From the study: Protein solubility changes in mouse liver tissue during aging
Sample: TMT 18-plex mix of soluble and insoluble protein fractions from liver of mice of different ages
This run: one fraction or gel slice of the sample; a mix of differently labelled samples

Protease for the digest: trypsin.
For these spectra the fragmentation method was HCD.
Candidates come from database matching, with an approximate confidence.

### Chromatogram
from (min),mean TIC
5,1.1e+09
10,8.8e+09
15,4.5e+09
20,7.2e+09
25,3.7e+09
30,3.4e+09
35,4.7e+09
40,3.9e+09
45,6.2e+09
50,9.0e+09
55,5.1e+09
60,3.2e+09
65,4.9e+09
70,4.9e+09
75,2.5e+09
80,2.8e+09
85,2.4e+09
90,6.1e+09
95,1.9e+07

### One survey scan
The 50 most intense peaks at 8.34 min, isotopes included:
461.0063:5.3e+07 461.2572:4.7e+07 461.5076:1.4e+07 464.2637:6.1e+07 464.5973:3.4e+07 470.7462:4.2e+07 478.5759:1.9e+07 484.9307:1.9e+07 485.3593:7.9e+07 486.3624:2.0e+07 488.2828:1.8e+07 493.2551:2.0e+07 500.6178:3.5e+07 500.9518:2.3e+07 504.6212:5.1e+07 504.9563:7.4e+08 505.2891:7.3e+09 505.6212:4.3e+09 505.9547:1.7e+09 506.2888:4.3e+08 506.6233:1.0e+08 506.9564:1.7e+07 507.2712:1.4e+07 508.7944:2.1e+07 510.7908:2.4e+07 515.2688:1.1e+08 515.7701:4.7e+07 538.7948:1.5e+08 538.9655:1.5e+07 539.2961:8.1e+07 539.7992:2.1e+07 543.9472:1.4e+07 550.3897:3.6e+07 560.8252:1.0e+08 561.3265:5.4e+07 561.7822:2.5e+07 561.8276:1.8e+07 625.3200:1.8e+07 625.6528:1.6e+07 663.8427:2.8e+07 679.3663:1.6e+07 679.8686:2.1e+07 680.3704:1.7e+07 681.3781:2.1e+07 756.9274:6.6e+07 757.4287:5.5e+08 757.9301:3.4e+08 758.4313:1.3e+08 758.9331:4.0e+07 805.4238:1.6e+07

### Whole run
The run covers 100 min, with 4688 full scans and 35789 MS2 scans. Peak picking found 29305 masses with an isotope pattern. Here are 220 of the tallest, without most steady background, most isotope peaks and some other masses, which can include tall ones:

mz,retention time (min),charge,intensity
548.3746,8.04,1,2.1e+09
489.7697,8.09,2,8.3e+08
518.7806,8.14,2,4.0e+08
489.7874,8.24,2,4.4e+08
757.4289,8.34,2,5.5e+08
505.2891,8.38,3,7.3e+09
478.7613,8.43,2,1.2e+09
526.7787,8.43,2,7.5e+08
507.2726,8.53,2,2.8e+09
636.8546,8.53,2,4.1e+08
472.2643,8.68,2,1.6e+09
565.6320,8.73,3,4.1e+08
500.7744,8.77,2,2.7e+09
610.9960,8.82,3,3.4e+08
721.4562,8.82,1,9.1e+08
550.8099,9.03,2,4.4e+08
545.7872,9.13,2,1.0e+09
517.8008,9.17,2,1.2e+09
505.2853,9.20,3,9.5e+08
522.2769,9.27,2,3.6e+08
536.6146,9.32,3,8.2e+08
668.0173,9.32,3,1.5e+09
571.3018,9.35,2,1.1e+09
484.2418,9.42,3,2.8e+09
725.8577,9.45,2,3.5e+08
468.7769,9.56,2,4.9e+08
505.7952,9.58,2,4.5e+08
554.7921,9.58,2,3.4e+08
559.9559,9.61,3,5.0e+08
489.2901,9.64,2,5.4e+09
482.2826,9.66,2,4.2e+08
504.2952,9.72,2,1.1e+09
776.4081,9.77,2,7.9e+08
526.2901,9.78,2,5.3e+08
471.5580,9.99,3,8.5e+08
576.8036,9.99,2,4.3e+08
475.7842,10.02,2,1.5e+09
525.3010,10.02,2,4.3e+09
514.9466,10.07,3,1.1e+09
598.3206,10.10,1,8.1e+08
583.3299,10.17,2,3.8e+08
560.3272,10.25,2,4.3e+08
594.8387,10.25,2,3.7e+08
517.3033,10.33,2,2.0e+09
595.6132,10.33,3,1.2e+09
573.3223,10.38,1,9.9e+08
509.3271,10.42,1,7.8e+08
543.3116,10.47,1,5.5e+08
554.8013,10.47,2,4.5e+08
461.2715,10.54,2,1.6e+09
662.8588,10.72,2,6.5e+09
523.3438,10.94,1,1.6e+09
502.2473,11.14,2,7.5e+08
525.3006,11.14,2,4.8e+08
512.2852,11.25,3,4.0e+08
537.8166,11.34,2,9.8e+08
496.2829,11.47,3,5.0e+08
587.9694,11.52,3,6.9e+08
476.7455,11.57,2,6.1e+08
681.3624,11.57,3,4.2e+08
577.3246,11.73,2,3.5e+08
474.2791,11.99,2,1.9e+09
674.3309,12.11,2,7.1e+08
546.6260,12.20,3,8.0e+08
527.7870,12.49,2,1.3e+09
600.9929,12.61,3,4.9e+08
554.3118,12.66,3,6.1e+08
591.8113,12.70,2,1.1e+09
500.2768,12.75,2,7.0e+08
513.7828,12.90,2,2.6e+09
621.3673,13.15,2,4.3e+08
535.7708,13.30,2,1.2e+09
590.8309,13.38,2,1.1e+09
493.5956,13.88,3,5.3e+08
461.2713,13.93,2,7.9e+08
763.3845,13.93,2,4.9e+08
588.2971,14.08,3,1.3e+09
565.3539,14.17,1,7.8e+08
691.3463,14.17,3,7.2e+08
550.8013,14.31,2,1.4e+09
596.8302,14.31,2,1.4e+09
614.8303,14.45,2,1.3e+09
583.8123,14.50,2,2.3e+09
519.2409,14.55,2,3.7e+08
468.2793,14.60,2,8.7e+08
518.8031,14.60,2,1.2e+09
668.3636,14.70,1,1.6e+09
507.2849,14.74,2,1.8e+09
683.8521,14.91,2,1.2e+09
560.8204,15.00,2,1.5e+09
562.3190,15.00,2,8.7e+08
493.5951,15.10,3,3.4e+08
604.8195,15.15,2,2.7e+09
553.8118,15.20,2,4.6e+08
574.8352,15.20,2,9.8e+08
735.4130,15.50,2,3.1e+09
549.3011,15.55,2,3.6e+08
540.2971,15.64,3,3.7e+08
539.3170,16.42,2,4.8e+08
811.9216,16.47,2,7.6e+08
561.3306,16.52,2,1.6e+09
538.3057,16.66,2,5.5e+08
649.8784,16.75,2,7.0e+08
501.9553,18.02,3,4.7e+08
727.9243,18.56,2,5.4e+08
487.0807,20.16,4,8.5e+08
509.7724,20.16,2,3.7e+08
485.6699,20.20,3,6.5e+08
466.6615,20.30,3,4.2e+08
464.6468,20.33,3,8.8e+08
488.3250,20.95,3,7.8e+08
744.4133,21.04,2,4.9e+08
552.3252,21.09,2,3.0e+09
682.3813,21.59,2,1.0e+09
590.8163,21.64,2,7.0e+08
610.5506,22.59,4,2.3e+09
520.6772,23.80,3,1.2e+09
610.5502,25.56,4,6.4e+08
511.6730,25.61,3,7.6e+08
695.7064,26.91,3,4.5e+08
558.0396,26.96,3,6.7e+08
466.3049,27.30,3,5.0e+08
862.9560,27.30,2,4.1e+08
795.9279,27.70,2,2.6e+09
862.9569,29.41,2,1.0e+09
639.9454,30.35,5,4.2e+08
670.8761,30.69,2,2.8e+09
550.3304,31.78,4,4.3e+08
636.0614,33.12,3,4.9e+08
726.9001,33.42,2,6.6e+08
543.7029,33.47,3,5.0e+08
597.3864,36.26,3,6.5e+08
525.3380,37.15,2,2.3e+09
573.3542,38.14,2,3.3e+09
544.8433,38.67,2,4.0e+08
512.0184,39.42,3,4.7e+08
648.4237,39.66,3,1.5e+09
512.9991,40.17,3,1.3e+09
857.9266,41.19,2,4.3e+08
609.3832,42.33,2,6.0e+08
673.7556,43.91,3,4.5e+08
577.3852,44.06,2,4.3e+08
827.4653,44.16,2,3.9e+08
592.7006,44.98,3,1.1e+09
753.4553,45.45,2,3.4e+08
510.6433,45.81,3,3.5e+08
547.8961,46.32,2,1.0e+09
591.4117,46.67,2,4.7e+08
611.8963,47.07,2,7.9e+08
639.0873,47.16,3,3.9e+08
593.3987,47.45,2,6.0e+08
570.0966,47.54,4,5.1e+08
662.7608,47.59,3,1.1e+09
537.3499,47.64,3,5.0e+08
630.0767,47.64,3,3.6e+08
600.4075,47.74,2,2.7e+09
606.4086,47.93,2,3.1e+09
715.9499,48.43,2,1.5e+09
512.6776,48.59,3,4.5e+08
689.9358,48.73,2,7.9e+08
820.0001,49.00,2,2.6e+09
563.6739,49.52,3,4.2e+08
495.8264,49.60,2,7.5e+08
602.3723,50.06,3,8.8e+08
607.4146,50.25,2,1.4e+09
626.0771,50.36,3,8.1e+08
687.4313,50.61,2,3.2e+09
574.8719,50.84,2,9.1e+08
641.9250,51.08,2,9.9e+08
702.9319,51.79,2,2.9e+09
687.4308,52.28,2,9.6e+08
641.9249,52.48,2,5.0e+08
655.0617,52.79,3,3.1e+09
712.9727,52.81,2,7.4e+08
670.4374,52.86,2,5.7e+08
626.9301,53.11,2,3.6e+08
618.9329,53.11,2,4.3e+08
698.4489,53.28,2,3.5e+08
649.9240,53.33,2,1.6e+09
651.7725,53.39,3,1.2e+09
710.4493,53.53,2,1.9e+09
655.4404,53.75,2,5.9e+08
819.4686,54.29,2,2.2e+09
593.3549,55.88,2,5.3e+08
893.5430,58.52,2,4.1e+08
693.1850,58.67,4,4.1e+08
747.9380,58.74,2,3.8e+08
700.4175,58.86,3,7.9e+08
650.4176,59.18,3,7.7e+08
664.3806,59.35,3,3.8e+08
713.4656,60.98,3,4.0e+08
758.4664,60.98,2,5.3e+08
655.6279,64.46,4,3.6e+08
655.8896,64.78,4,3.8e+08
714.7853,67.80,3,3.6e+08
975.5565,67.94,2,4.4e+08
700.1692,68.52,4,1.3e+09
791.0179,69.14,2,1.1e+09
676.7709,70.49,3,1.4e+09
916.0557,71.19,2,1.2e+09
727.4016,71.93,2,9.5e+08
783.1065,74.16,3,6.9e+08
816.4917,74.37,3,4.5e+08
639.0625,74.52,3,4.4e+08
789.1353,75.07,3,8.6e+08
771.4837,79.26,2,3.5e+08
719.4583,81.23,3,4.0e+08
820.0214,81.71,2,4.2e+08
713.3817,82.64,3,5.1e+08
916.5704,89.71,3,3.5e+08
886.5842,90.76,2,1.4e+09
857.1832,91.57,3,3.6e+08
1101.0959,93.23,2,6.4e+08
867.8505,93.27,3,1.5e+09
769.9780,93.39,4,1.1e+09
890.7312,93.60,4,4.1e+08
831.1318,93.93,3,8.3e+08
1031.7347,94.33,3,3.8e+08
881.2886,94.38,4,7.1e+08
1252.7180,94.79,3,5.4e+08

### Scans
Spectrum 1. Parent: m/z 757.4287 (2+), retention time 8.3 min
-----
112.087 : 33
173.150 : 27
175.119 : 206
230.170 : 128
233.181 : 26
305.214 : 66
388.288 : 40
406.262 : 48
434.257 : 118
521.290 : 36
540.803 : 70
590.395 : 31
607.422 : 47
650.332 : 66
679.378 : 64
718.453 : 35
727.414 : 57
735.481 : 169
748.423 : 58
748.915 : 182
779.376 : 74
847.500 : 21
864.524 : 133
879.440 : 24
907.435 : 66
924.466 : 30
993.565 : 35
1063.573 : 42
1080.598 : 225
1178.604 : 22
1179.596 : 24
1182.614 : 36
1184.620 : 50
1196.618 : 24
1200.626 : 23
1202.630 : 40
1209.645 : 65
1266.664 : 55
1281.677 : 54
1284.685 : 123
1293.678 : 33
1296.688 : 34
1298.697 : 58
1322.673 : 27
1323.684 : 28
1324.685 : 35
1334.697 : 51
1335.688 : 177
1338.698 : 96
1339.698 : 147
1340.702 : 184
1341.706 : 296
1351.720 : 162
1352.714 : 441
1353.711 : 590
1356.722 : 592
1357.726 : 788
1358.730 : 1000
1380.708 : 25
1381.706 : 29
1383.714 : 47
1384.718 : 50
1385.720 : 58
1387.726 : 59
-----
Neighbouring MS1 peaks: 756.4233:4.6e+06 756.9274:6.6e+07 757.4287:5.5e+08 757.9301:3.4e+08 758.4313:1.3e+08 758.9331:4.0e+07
Interpreted peaks:
y1	175.119
y2	607.422
y3	735.481
y4	864.524
y5	993.565
y6	1080.598
y6++	540.803
b1	434.257
b2	521.290
b3	650.332
b4	779.376
b5	907.435
y2-NH3	590.395
y3-NH3	718.453
y4-NH3	847.500
y6-NH3	1063.573
a1	406.262
a5	879.440
precursor-H2O++	748.423
precursor-NH3++	748.915
immonium R-NH3	112.087
intact tag	305.214
Rank 1: (tmtpro)-ESEEQK(tmtpro)R
Probability correct: 99%
Protein: Glutamate dehydrogenase 1, mitochondrial (Glud1, P26443)

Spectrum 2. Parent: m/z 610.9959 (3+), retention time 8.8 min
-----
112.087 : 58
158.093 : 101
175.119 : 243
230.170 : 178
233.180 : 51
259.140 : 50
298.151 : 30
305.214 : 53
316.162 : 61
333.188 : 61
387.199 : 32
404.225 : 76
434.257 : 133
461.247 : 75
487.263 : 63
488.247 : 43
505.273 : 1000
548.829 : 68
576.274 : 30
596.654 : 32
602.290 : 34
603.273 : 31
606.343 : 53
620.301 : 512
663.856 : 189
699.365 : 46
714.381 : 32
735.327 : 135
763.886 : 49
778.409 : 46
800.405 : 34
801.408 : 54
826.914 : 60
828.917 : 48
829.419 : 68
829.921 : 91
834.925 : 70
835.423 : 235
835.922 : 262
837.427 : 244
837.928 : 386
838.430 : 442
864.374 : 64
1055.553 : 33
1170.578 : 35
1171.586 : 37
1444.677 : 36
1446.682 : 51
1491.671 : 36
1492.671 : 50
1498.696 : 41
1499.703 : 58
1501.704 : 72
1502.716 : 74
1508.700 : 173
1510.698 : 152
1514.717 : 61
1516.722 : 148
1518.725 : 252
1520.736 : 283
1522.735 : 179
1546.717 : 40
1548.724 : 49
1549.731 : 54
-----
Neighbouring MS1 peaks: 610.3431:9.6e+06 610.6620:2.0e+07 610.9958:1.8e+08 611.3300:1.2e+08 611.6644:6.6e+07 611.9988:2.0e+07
Interpreted peaks:
y1	175.119
y3	333.188
y4	404.225
y5	505.273
y6	620.301
y7	735.327
y8	864.374
y10++	699.365
b1	434.257
b4++	548.829
b5++	606.343
b6++	663.856
b7++	714.381
b9++	778.409
y1-NH3	158.093
y2-NH3	259.140
y3-NH3	316.162
y4-NH3	387.199
y5-H2O	487.263
y5-NH3	488.247
y6-H2O	602.290
y6-NH3	603.273
immonium R-NH3	112.087
intact tag	305.214
Rank 1: (tmtpro)-ETK(tmtpro)EDDTAGTR
Probability correct: 99%
Protein: Dihydropyrimidinase (Dpys, Q9EQF5)

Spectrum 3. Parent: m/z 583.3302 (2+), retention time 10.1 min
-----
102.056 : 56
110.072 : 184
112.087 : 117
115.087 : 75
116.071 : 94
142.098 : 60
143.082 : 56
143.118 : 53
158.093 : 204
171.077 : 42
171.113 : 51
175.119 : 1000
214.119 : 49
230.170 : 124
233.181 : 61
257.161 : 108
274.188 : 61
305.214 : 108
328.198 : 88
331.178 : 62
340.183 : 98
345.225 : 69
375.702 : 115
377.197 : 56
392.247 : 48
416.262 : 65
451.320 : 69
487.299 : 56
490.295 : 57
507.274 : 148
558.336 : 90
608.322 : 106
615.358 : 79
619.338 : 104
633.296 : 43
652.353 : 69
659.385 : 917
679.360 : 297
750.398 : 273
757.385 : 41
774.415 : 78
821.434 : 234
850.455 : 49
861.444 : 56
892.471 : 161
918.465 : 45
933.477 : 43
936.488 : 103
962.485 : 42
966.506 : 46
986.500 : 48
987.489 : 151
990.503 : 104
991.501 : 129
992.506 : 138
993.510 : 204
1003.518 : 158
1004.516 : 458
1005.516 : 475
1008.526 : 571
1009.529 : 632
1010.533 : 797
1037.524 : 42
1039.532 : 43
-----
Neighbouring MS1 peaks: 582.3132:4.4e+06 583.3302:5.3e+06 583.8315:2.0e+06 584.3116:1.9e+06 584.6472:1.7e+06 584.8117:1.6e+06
Interpreted peaks:
y1	175.119
y2	274.188
y3	345.225
y4	416.262
y5	487.299
y6	558.336
y7	659.385
y8	774.415
b1	392.247
b2	507.274
b3	608.322
b4	679.360
b5	750.398
b6	821.434
b7	892.471
y1-NH3	158.093
y2-NH3	257.161
y3-NH3	328.198
y8-NH3	757.385
int AAA	214.119
immonium R-NH3	112.087
intact tag	305.214
Rank 1: (tmtpro)-SDTAAAAVR
Probability correct: 99%
Protein: Ubiquitin-like modifier-activating enzyme 1 (Uba1, Q02053)

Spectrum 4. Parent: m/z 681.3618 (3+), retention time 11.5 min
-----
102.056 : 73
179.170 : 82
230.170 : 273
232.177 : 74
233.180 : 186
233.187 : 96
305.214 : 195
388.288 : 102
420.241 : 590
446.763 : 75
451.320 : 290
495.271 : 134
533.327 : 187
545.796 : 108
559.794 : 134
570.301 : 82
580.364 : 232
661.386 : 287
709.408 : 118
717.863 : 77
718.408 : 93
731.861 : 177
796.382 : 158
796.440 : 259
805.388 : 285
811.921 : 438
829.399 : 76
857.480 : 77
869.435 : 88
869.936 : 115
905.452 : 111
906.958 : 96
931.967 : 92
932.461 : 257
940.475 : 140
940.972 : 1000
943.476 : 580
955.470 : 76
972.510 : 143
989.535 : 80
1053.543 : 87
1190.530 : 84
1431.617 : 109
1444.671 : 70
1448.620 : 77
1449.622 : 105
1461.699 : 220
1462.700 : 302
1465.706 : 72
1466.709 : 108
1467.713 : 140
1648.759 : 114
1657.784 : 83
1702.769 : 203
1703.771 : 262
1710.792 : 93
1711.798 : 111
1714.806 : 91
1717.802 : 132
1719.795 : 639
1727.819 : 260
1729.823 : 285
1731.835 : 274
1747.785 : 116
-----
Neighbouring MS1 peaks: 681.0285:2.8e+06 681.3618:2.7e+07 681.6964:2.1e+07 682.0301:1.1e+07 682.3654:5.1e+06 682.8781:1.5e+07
Interpreted peaks:
y1	451.320
y2	580.364
y3	709.408
y4	796.440
y6	1053.543
y11++	811.921
b1	420.241
b2	533.327
b3	661.386
b4	718.408
b6	989.535
b6++	495.271
b7++	559.794
b10++	731.861
b11++	796.382
b5-NH3	857.480
b6-NH3	972.510
immonium E	102.056
intact tag	305.214
Rank 1: (tmtpro)-DLQGRDEQSEEK(tmtpro)
Probability correct: 99%
Protein: Myosin-9 (Myh9, Q8VDD5)

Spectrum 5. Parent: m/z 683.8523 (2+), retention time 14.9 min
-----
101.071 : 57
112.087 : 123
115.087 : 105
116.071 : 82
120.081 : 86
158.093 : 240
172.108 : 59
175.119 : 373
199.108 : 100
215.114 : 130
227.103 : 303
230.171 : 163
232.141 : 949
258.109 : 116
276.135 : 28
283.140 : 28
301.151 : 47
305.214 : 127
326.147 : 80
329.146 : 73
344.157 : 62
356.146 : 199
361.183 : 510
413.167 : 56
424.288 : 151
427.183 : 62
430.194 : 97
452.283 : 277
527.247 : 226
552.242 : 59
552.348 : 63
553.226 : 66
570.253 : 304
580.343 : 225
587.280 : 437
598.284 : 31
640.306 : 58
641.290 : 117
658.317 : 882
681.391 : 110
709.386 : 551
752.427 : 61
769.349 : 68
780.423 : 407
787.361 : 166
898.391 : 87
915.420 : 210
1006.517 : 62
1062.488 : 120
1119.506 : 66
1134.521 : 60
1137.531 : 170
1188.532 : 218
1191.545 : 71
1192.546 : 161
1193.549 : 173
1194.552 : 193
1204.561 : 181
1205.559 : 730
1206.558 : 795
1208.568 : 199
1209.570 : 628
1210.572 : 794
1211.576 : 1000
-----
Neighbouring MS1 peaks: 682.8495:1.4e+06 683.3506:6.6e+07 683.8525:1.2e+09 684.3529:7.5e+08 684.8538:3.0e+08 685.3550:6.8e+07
Interpreted peaks:
y1	175.119
y2	232.141
y3	361.183
y5	587.280
y6	658.317
y7	787.361
y8	915.420
b1	452.283
b2	580.343
b3	709.386
b4	780.423
b6	1006.517
y1-NH3	158.093
y2-NH3	215.114
y3-NH3	344.157
y5-NH3	570.253
y6-H2O	640.306
y6-NH3	641.290
y7-H2O	769.349
y8-NH3	898.391
a1	424.288
a2	552.348
a3	681.391
a4	752.427
int PE-CO	199.108
int PE	227.103
int QE	258.109
int QEA	329.146
int PEE	356.146
int PEEG	413.167
int EAPE	427.183
immonium Q	101.071
immonium R-NH3	112.087
immonium F	120.081
intact tag	305.214
Rank 1: (tmtpro)-FQEAPEEGR
Probability correct: 99%
Protein: Flavin-containing monooxygenase 5 (Fmo5, P97872)

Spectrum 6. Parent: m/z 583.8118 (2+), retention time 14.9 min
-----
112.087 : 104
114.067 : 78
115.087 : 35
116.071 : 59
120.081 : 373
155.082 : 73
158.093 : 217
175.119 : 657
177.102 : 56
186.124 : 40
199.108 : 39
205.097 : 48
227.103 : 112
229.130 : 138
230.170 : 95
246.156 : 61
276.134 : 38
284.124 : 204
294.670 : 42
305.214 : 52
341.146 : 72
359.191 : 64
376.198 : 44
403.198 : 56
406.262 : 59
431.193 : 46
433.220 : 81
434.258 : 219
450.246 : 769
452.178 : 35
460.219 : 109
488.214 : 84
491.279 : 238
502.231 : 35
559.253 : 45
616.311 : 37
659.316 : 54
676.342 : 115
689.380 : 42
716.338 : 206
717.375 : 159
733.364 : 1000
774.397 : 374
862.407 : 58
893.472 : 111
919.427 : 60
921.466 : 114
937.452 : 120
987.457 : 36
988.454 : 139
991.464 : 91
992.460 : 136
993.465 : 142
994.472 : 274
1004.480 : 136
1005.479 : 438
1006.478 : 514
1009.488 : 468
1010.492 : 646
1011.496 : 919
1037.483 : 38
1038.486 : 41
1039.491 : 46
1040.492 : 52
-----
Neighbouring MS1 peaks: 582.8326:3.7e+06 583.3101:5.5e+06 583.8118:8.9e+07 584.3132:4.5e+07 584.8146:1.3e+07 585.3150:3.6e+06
Interpreted peaks:
y1	175.119
y2	246.156
y4	450.246
y6	676.342
y7	733.364
b1	434.258
b2	491.279
b4	717.375
b5	774.397
b6	921.466
y1-NH3	158.093
y2-NH3	229.130
y3-NH3	376.198
y4-NH3	433.220
y6-NH3	659.316
y7-NH3	716.338
a1	406.262
a4	689.380
a6	893.472
int GP	155.082
int GF-CO	177.102
int PE-CO	199.108
int GF	205.097
int PE	227.103
int GFA	276.134
int GPE	284.124
int GPEG	341.146
int PEGF	431.193
int PEGFA	502.231
immonium R-NH3	112.087
immonium F	120.081
intact tag	305.214
Rank 1: (tmtpro)-EGPEGFAR
Probability correct: 99%
Protein: Pyruvate carboxylase, mitochondrial (Pc, Q05920)

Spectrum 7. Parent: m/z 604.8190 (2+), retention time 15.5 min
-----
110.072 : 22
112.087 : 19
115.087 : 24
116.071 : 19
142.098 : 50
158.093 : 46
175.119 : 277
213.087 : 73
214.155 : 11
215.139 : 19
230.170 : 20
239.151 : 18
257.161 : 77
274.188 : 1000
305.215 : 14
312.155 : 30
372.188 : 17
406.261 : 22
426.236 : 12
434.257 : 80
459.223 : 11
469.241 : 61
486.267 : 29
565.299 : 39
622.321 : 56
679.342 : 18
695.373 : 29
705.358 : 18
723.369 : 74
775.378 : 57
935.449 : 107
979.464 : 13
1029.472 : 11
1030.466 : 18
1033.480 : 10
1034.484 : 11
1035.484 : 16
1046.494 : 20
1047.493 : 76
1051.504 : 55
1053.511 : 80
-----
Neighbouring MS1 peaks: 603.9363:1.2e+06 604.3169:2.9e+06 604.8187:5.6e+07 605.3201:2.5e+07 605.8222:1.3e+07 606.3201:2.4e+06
Interpreted peaks:
y1	175.119
y2	274.188
y4	486.267
y7	775.378
b1	434.257
b2	565.299
b3	622.321
b4	723.369
b6	935.449
y1-NH3	158.093
y2-NH3	257.161
y3-NH3	372.188
y4-NH3	469.241
b4-H2O	705.358
a1	406.261
a4	695.373
int PD	213.087
int PDV	312.155
immonium R-NH3	112.087
intact tag	305.215
Rank 1: (tmtpro)-EMGTPDVR
Probability correct: 99%
Protein: Large ribosomal subunit protein eL31 (Rpl31, P62900)

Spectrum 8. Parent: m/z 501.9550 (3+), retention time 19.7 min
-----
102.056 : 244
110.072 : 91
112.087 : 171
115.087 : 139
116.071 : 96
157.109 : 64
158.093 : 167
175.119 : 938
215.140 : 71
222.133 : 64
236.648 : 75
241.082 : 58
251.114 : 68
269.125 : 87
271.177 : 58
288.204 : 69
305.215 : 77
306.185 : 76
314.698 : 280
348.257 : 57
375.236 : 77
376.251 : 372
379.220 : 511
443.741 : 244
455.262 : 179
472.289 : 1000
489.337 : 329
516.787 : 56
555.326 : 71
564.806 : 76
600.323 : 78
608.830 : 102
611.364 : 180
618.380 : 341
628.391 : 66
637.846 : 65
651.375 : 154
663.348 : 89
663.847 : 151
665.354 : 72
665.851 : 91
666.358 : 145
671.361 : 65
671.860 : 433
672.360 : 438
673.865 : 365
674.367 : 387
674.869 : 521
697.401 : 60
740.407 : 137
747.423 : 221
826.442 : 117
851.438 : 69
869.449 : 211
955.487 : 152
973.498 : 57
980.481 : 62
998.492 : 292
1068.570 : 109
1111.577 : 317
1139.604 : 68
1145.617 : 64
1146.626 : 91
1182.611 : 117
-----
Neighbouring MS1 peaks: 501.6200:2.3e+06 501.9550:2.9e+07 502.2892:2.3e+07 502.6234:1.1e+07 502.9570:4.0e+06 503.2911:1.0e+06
Interpreted peaks:
y1	175.119
y2	288.204
y3	375.236
y4	472.289
y4++	236.648
y5	628.391
y5++	314.698
y6++	379.220
y7++	443.741
y9++	564.806
b1	376.251
b2	489.337
b3	618.380
b4	747.423
b6++	516.787
b8++	608.830
y1-H2O	157.109
y1-NH3	158.093
y2-NH3	271.177
y4-NH3	455.262
y5-NH3	611.364
y5-NH3++	306.185
y6-NH3	740.407
y7-NH3	869.449
y8-NH3	998.492
y9-NH3	1111.577
a1	348.257
immonium E	102.056
immonium R-NH3	112.087
intact tag	305.215
Rank 1: (tmtpro)-ALEEERPSLR
Probability correct: 99%
Protein: Ribonuclease inhibitor (Rnh1, Q91VI7)

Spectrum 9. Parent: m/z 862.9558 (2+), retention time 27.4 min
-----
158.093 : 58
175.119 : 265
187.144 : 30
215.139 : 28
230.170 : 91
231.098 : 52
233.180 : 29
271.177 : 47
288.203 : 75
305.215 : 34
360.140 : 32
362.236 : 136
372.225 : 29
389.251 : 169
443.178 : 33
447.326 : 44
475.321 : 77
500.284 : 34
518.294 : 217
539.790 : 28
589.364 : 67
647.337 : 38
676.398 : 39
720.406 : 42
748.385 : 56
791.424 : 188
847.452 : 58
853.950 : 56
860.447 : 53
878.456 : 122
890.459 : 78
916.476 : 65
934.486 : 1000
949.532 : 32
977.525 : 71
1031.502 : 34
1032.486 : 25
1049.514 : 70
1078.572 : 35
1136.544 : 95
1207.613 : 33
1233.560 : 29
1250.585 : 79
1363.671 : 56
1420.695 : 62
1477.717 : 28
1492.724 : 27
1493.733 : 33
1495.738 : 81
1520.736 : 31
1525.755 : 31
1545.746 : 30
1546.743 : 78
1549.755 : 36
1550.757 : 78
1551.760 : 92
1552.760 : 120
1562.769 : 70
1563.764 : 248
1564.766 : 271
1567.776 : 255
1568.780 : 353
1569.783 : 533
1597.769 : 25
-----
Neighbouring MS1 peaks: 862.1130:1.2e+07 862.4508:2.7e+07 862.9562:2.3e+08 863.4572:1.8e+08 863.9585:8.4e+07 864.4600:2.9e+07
Interpreted peaks:
y1	175.119
y2	288.203
y3	389.251
y4	518.294
y5	647.337
y6	748.385
y7	847.452
y8	934.486
y9	1049.514
y10	1136.544
y11	1250.585
y12	1363.671
b1	362.236
b2	475.321
b3	589.364
b4	676.398
b5	791.424
b6	878.456
b7	977.525
b8	1078.572
b9	1207.613
y1-NH3	158.093
y2-NH3	271.177
y3-NH3	372.225
y4-H2O	500.284
y8-H2O	916.476
y9-H2O	1031.502
y9-NH3	1032.486
y11-NH3	1233.560
b6-H2O	860.447
a2	447.326
a7	949.532
precursor-H2O++	853.950
int TL-CO	187.144
int TL	215.139
int TE	231.098
int TEE	360.140
intact tag	305.215
Rank 1: (tmtpro)-GLNSDSVTEETLR
Probability correct: 99%
Protein: Carbamoyl-phosphate synthase [ammonia], mitochondrial (Cps1, Q8C196)

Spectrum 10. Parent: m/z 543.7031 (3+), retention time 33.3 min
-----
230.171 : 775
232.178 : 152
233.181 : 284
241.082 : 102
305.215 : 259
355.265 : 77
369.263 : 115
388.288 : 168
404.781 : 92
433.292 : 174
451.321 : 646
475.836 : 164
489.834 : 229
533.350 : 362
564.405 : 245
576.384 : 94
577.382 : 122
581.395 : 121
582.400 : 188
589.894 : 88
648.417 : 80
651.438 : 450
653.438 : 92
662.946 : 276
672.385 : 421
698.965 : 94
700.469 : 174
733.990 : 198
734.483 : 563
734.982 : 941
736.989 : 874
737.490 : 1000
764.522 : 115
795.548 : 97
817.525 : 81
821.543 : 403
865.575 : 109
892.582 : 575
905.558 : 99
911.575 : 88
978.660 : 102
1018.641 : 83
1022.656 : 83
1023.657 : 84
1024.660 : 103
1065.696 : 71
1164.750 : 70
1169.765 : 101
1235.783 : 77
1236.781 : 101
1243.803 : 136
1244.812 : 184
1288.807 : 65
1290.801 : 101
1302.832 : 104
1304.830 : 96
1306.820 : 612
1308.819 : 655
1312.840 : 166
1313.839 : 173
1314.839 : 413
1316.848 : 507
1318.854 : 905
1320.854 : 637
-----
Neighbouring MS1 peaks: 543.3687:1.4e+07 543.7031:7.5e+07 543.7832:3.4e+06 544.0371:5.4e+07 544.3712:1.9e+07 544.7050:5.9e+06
Interpreted peaks:
y1	451.321
y2	564.405
y3	651.438
y4	764.522
y5	821.543
y6	892.582
b1++	369.263
b2++	404.781
b3	865.575
b3++	433.292
b4	978.660
b4++	489.834
b5	1065.696
b5++	533.350
b6++	589.894
intact tag	305.215
Rank 1: (tmtpro)-K(tmtpro)AGLSLK(tmtpro)
Probability correct: 99%
Protein: 3-ketoacyl-CoA thiolase, mitochondrial (Acaa2, Q8BWT1)

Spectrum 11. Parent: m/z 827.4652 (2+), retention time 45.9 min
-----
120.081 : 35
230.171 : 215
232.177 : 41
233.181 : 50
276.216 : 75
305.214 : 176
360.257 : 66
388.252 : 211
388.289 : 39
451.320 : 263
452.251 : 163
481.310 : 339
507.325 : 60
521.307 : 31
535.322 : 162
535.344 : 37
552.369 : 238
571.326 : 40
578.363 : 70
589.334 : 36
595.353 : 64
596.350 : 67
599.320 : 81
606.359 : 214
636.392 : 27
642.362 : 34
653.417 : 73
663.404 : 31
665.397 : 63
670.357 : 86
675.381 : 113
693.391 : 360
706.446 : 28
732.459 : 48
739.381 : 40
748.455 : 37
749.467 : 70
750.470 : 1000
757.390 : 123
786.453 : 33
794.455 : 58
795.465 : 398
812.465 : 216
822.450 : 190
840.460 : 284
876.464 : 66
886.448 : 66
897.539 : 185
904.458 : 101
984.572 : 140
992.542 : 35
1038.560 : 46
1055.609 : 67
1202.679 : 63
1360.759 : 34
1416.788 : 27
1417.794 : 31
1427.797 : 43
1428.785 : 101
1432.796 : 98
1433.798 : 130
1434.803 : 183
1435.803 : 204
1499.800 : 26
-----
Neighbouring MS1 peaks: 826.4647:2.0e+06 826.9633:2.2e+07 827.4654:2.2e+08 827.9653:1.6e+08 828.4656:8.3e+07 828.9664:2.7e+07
Interpreted peaks:
y1	451.320
y2	552.369
y3	653.417
y4	750.470
y5	897.539
y6	984.572
y7	1055.609
y8	1202.679
b1	452.251
b2	599.320
b3	670.357
b4	757.390
b5	904.458
y2-NH3	535.344
y3-NH3	636.392
y4-H2O	732.459
b2-CH4SO	535.322
b3-CH4SO	606.359
b4-CH4SO	693.391
b4-H2O	739.381
b5-CH4SO	840.460
b5-H2O	886.448
b7-CH4SO	1038.560
a2	571.326
a3	642.362
a5	876.464
precursor-CH4SO++	795.465
immonium F	120.081
intact tag	305.214
Rank 1: (tmtpro)-M(ox)FASFPTTK(tmtpro)
Probability correct: 99%
Protein: Hemoglobin subunit alpha (Hba, P01942) (or a close relative)

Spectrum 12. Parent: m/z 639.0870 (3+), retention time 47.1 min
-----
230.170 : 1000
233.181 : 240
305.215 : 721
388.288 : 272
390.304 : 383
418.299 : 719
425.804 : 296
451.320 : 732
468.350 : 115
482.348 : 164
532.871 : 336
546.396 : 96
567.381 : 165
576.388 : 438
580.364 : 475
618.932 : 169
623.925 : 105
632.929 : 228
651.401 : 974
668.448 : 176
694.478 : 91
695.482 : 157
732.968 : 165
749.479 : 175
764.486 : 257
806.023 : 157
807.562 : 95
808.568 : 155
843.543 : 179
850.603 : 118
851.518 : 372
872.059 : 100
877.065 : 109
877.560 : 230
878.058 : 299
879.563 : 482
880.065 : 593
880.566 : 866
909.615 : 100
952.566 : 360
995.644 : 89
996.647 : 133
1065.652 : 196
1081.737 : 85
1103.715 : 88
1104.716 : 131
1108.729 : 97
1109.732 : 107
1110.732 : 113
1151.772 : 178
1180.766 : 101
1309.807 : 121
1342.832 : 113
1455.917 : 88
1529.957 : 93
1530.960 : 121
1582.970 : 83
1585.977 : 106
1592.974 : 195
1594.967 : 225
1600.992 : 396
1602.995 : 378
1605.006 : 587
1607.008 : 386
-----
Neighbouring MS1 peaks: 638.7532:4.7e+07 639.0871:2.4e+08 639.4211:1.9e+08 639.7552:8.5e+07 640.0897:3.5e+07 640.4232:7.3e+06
Interpreted peaks:
y1	451.320
y2	580.364
y3	651.401
y4	764.486
y5	851.518
y6	952.566
y7	1065.652
y8++	749.479
b1	418.299
b2	850.603
b2++	425.804
b3++	482.348
b4++	532.871
b5	1151.772
b5++	576.388
b6++	632.929
b7++	668.448
b8++	732.968
b5-H2O++	567.381
b6-H2O++	623.925
a1	390.304
int K(tmtpro)L	546.396
intact tag	305.215
Rank 1: (tmtpro)-IK(tmtpro)LTSIAEK(tmtpro)
Probability correct: 99%
Protein: Histidine ammonia-lyase (Hal, P35492)

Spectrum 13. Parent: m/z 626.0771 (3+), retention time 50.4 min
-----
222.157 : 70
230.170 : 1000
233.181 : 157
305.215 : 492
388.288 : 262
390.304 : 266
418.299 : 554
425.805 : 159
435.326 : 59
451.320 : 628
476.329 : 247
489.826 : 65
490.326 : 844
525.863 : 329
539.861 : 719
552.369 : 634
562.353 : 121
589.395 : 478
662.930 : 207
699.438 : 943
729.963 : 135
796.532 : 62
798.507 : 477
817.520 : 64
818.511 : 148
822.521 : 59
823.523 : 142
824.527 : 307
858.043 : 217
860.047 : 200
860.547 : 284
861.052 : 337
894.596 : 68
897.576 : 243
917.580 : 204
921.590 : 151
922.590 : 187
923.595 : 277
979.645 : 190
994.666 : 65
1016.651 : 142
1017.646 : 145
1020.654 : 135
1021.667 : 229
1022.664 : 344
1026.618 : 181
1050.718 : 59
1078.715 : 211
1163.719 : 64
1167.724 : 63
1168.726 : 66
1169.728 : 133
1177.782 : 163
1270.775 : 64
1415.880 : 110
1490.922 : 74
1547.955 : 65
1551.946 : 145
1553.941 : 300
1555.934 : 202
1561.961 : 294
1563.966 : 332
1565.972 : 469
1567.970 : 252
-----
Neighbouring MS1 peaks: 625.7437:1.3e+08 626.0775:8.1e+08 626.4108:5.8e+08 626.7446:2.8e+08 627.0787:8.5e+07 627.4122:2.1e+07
Interpreted peaks:
y1	451.320
y2	552.369
y3	699.438
y4	798.507
y5	897.576
y6	1026.618
y7++	729.963
b1	418.299
b2++	425.805
b3	979.645
b3++	490.326
b4	1078.715
b4++	539.861
b5	1177.782
b5++	589.395
b6++	662.930
a1	390.304
a4	1050.718
int K(tmtpro)E	562.353
intact tag	305.215
Rank 1: (tmtpro)-LK(tmtpro)EVVFTK(tmtpro)
Probability correct: 99%
Protein: Alpha-aminoadipic semialdehyde synthase, mitochondrial (Aass, Q99K67)

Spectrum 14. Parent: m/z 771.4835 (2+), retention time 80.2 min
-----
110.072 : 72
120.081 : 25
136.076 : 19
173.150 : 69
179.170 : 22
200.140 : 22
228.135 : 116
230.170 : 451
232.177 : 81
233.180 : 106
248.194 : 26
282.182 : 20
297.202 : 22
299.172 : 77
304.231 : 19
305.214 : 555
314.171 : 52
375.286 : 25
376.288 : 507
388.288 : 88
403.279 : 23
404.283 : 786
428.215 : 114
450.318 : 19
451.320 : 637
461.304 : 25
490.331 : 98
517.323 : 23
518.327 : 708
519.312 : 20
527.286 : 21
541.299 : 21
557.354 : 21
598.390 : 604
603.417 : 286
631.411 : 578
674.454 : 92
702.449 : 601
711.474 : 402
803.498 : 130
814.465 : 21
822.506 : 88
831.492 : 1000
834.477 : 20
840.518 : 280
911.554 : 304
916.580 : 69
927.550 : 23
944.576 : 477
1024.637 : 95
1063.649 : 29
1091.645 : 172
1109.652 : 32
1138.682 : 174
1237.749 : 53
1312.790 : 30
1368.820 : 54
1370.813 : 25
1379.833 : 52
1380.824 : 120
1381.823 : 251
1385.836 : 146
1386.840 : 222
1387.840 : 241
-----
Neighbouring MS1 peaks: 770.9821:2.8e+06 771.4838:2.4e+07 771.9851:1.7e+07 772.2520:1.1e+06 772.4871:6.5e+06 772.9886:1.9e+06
Interpreted peaks:
y1	451.320
y2	598.390
y3	711.474
y4	840.518
y5	911.554
y6	1024.637
y7	1138.682
b1	404.283
b2	518.327
b3	631.411
b4	702.449
b5	831.492
b6	944.576
b7	1091.645
y4-H2O	822.506
b5-NH3	814.465
b6-NH3	927.550
a1	376.288
a2	490.331
a3	603.417
a4	674.454
a5	803.498
a6	916.580
a7	1063.649
int NL-CO	200.140
int NL	228.135
int NLA	299.172
int LAE	314.171
int NLAE	428.215
immonium F	120.081
intact tag	305.214
Rank 1: (tmtpro)-VNLAELFK(tmtpro)
Probability correct: 99%
Protein: Peroxiredoxin-5, mitochondrial (Prdx5, P99029)

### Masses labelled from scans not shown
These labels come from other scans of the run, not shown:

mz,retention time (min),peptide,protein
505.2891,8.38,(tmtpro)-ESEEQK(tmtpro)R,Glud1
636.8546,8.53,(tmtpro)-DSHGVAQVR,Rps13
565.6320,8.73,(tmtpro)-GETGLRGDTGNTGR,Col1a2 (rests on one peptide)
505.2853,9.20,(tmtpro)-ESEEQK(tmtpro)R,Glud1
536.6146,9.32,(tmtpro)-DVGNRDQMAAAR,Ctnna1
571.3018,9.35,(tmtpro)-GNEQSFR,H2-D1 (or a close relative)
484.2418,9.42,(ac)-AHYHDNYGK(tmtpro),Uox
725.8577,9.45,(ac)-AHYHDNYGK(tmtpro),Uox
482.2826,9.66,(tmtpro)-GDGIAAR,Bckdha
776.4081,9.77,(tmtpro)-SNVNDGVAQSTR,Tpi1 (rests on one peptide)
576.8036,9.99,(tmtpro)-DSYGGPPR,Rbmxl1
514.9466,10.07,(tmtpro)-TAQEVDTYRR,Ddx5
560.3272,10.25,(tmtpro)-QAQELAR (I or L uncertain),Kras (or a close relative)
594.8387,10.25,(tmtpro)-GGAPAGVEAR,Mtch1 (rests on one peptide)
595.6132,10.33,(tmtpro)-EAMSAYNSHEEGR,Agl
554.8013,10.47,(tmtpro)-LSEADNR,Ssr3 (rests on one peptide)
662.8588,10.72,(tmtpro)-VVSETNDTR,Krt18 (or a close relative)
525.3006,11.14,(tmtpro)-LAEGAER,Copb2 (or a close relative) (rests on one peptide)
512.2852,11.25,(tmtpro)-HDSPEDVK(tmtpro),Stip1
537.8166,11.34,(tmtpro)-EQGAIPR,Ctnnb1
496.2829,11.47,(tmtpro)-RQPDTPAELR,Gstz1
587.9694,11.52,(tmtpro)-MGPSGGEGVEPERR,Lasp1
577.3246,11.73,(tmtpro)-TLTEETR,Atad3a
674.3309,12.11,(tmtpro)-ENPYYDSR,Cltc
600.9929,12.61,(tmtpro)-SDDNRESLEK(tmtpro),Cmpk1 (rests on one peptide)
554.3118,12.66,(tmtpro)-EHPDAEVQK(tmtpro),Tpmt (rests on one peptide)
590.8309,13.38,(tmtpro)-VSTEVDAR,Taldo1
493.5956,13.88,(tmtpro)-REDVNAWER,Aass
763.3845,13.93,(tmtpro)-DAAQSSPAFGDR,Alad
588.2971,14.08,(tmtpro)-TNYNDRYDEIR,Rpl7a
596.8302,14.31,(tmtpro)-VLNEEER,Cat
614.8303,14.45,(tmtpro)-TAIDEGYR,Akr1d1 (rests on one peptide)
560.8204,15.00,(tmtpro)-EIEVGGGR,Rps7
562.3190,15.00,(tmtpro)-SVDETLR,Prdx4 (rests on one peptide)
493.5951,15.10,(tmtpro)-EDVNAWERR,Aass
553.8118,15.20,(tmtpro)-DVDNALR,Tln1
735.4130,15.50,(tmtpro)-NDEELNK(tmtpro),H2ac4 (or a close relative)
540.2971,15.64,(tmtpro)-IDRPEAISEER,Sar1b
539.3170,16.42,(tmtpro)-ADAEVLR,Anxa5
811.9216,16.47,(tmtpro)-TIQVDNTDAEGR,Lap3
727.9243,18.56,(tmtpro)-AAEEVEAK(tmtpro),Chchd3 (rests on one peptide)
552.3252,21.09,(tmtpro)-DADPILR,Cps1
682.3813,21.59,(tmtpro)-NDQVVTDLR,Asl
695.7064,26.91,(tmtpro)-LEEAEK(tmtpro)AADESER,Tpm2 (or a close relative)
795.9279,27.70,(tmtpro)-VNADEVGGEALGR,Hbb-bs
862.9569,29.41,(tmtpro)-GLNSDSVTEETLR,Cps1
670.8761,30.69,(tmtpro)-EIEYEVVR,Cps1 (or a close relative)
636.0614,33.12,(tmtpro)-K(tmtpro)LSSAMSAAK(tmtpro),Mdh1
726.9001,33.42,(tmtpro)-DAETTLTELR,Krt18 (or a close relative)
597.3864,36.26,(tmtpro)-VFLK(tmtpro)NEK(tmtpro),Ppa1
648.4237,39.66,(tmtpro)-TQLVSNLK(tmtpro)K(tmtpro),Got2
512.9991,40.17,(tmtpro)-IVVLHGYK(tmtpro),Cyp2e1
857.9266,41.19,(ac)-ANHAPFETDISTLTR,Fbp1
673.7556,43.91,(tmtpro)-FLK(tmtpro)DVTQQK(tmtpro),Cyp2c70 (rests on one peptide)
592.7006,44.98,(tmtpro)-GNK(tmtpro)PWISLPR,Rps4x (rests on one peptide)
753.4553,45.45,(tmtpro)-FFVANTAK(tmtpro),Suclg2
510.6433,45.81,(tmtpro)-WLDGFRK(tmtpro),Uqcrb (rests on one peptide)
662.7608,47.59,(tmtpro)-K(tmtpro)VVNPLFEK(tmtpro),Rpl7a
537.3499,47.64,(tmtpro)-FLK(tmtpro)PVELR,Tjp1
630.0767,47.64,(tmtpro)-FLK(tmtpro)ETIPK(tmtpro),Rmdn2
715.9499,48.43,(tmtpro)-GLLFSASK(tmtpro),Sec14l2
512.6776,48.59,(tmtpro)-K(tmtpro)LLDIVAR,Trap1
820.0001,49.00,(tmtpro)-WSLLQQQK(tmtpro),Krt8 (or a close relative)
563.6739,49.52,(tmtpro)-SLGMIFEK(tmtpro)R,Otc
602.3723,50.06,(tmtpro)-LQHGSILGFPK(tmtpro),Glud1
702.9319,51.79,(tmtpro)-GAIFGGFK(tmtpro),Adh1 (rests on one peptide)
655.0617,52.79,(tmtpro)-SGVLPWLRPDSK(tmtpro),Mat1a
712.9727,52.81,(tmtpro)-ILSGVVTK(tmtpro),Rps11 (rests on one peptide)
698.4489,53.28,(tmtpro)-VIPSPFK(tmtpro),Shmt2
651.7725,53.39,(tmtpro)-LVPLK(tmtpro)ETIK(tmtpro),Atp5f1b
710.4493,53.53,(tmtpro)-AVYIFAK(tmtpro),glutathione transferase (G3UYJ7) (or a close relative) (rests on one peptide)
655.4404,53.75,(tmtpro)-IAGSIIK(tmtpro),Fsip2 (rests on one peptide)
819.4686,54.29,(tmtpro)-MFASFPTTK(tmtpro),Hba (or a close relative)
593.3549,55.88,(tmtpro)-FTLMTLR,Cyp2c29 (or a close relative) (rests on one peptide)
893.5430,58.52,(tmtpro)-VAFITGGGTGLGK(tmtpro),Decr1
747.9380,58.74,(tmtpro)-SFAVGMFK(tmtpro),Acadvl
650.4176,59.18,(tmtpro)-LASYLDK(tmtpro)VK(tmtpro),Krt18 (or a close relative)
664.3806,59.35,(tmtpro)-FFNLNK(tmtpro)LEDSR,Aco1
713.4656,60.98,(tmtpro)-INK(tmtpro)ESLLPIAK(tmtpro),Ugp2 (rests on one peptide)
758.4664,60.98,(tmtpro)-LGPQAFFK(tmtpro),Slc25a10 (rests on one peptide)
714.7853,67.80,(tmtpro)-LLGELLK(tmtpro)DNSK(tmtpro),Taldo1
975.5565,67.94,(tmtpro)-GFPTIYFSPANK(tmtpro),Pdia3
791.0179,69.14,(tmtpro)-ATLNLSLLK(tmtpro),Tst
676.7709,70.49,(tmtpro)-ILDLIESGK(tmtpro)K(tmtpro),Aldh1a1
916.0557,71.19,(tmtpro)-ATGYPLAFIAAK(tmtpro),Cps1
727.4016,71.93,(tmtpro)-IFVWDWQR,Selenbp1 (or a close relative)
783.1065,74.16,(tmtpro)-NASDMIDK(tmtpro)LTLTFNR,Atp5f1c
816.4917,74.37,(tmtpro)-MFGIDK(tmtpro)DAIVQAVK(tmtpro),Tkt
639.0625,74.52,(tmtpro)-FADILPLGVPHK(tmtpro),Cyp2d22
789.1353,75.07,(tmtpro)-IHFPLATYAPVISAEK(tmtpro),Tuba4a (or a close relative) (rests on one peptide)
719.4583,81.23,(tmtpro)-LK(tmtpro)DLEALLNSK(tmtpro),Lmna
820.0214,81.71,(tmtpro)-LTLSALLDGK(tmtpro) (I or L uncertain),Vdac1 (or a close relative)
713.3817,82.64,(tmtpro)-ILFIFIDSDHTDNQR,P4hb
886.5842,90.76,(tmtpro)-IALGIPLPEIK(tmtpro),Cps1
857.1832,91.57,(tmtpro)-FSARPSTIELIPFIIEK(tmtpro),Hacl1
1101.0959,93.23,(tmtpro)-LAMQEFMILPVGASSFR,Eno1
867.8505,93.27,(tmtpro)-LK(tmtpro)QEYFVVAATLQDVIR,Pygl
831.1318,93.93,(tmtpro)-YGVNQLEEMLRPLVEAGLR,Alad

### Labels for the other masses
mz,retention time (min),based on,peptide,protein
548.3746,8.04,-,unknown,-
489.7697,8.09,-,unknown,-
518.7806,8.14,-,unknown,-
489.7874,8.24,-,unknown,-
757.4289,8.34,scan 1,(tmtpro)-ESEEQK(tmtpro)R,Glud1
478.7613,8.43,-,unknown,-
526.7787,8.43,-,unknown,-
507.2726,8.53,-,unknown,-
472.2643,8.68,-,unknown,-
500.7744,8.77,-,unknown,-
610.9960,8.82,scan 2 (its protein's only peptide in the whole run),(tmtpro)-ETK(tmtpro)EDDTAGTR,Dpys (rests on one peptide)
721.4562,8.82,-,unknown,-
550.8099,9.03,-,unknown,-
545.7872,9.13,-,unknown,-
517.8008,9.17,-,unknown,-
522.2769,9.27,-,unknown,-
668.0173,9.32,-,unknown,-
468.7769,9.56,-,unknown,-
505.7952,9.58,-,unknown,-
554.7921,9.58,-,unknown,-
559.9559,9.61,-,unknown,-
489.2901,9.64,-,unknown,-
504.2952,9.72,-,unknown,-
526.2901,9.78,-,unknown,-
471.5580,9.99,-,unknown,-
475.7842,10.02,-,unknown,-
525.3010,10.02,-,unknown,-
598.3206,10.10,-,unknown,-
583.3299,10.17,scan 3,(tmtpro)-SDTAAAAVR,Uba1
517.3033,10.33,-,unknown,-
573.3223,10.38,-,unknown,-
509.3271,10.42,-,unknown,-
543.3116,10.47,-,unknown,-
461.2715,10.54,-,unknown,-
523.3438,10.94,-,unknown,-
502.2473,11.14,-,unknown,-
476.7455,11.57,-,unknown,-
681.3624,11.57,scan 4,(tmtpro)-DLQGRDEQSEEK(tmtpro),Myh9
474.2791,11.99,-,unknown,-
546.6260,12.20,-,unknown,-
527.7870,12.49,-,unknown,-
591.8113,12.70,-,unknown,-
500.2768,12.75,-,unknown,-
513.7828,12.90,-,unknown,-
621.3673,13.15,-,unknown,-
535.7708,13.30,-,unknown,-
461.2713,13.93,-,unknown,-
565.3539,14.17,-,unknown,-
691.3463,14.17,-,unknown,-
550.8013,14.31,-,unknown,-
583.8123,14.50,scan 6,(tmtpro)-EGPEGFAR,Pc
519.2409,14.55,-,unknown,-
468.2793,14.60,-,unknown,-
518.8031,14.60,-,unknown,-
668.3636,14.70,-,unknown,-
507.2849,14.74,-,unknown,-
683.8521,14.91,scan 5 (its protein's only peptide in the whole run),(tmtpro)-FQEAPEEGR,Fmo5 (rests on one peptide)
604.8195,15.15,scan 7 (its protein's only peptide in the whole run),(tmtpro)-EMGTPDVR,Rpl31 (rests on one peptide)
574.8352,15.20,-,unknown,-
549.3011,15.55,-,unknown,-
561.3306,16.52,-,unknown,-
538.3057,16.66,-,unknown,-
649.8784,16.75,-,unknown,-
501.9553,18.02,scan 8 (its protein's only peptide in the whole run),(tmtpro)-ALEEERPSLR,Rnh1 (rests on one peptide)
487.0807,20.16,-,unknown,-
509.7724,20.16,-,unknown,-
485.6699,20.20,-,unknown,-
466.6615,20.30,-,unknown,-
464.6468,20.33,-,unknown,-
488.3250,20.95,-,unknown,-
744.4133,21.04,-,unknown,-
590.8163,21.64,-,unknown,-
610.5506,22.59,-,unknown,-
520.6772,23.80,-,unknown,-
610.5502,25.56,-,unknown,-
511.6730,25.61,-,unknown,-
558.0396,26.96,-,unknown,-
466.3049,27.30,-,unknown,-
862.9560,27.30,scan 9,(tmtpro)-GLNSDSVTEETLR,Cps1
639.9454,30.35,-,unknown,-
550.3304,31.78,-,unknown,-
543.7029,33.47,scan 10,(tmtpro)-K(tmtpro)AGLSLK(tmtpro),Acaa2
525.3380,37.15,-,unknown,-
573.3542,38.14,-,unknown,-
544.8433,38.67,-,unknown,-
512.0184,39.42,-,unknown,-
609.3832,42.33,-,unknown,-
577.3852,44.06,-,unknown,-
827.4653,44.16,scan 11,(tmtpro)-M(ox)FASFPTTK(tmtpro),Hba (or a close relative)
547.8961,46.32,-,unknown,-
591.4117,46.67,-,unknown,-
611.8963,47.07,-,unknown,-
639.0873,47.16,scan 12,(tmtpro)-IK(tmtpro)LTSIAEK(tmtpro),Hal
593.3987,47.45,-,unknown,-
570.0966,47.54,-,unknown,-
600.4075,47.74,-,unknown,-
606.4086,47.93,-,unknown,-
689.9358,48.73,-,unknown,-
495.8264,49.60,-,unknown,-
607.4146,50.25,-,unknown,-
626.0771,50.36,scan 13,(tmtpro)-LK(tmtpro)EVVFTK(tmtpro),Aass
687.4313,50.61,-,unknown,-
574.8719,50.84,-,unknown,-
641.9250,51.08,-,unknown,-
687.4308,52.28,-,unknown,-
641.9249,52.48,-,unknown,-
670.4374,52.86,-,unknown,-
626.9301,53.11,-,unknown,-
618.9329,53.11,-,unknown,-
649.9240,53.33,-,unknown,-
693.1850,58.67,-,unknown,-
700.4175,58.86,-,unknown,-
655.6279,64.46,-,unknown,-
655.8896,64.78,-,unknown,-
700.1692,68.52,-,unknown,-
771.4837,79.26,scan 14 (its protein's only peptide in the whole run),(tmtpro)-VNLAELFK(tmtpro),Prdx5 (rests on one peptide)
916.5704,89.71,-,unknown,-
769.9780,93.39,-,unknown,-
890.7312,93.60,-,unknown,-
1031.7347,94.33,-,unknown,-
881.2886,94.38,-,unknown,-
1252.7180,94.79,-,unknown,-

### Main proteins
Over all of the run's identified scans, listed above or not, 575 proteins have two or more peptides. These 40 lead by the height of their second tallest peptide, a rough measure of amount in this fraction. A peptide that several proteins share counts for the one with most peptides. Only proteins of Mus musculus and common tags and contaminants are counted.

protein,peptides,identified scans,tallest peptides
"Carbamoyl-phosphate synthase [ammonia], mitochondrial (Cps1, Q8C196)",15,312,3.0e+09 2.8e+09 1.4e+09
"Large ribosomal subunit protein eL8 (Rpl7a, P12970)",2,32,1.3e+09 1.1e+09
"Glutamate dehydrogenase 1, mitochondrial (Glud1, P26443)",7,83,7.3e+09 8.8e+08 6.0e+07
"Keratin, type I cytoskeletal 18 (Krt18, P05784)",8,154,6.5e+09 7.7e+08 6.6e+08
"Alpha-aminoadipic semialdehyde synthase, mitochondrial (Aass, Q99K67)",6,50,8.1e+08 5.3e+08 3.4e+08
"Delta-aminolevulinic acid dehydratase (Alad, P10518)",2,17,8.3e+08 4.9e+08
"Catenin beta-1 (Ctnnb1, Q02248)",4,40,9.8e+08 3.6e+08 1.1e+07
"Transaldolase (Taldo1, Q93092)",2,35,1.1e+09 3.6e+08
"Protein disulfide-isomerase (P4hb, P09103)",6,124,5.1e+08 3.4e+08 3.2e+08
"2-hydroxyacyl-CoA lyase 1 (Hacl1, Q9QXE0)",3,11,3.6e+08 3.2e+08 1.4e+08
"Glutathione S-transferase Mu 1 (Gstm1, P10649)",7,92,1.1e+09 3.1e+08 3.4e+07
"Myosin-9 (Myh9, Q8VDD5)",11,49,4.2e+08 3.0e+08 1.4e+08
"Inorganic pyrophosphatase (Ppa1, Q9D819)",3,47,6.5e+08 3.0e+08 2.3e+07
"Tropomyosin beta chain (Tpm2, P58774) (or a close relative)",6,37,4.5e+08 2.8e+08 1.2e+08
"Large ribosomal subunit protein uL16-like (Rpl10l, P86048) (or a close relative)",2,91,2.6e+08 2.6e+08
"Very long-chain specific acyl-CoA dehydrogenase, mitochondrial (Acadvl, P50544)",6,47,3.8e+08 2.5e+08 5.6e+07
"Transketolase (Tkt, P40142)",4,65,4.5e+08 2.4e+08 2.0e+08
"Dimethylglycine dehydrogenase, mitochondrial (Dmgdh, Q9DBT9)",5,55,3.0e+08 2.3e+08 2.3e+08
"Cytosolic 10-formyltetrahydrofolate dehydrogenase (Aldh1l1, Q8R0Y6)",5,64,2.3e+08 2.2e+08 2.4e+07
"Aspartate aminotransferase, mitochondrial (Got2, P05202)",5,58,1.5e+09 2.2e+08 8.2e+07
"Catenin alpha-1 (Ctnna1, P26231)",3,12,8.2e+08 2.2e+08 2.6e+06
"Transformer-2 protein homolog beta (Tra2b, P62996)",3,10,8.9e+08 2.0e+08 7.5e+07
"Alpha-enolase (Eno1, P17182)",2,59,6.4e+08 1.8e+08
"Glycine N-acyltransferase (Glyat, Q91XE0)",3,43,2.4e+08 1.8e+08 1.8e+08
"Cytosol aminopeptidase (Lap3, Q9CPY7)",4,37,7.6e+08 1.8e+08 4.2e+07
"Tight junction protein 1 (Tjp1, P39447)",4,18,5.0e+08 1.8e+08 6.9e+07
"Urocanate hydratase (Uroc1, Q8VC12)",2,17,5.2e+08 1.8e+08
"Keratin, type II cytoskeletal 8 (Krt8, P11679)",5,59,2.6e+09 1.7e+08 1.6e+08
"LIM and SH3 domain protein 1 (Lasp1, Q61792)",2,21,6.9e+08 1.7e+08
"T-complex protein 1 subunit delta (Cct4, P80315)",2,20,2.1e+08 1.7e+08
"Cytochrome P450 2A12 (Cyp2a12, P56593)",3,29,2.7e+08 1.6e+08 2.5e+06
"Protein disulfide-isomerase A3 (Pdia3, P27773)",3,38,4.4e+08 1.5e+08 2.2e+06
"Plectin (Plec, Q9QXS1)",11,33,1.6e+08 1.5e+08 1.3e+08
"Actin, cytoplasmic 2 (Actg1, P63260) (or a close relative)",3,33,4.9e+08 1.5e+08 6.8e+06
"Heat shock protein 75 kDa, mitochondrial (Trap1, Q9CQN1)",4,27,4.5e+08 1.5e+08 8.5e+07
"Aldehyde dehydrogenase 1A1 (Aldh1a1, P24549)",8,73,1.4e+09 1.4e+08 5.8e+07
"Spectrin alpha chain, non-erythrocytic 1 (Sptan1, P16546)",7,35,2.0e+08 1.4e+08 6.0e+07
"Ubiquitin-like modifier-activating enzyme 1 (Uba1, Q02053)",5,27,3.8e+08 1.4e+08 9.5e+07
"Nucleolin (Ncl, P09405)",7,15,2.9e+08 1.4e+08 8.0e+07
"Prelamin-A/C (Lmna, P48678)",6,23,4.0e+08 1.3e+08 5.3e+07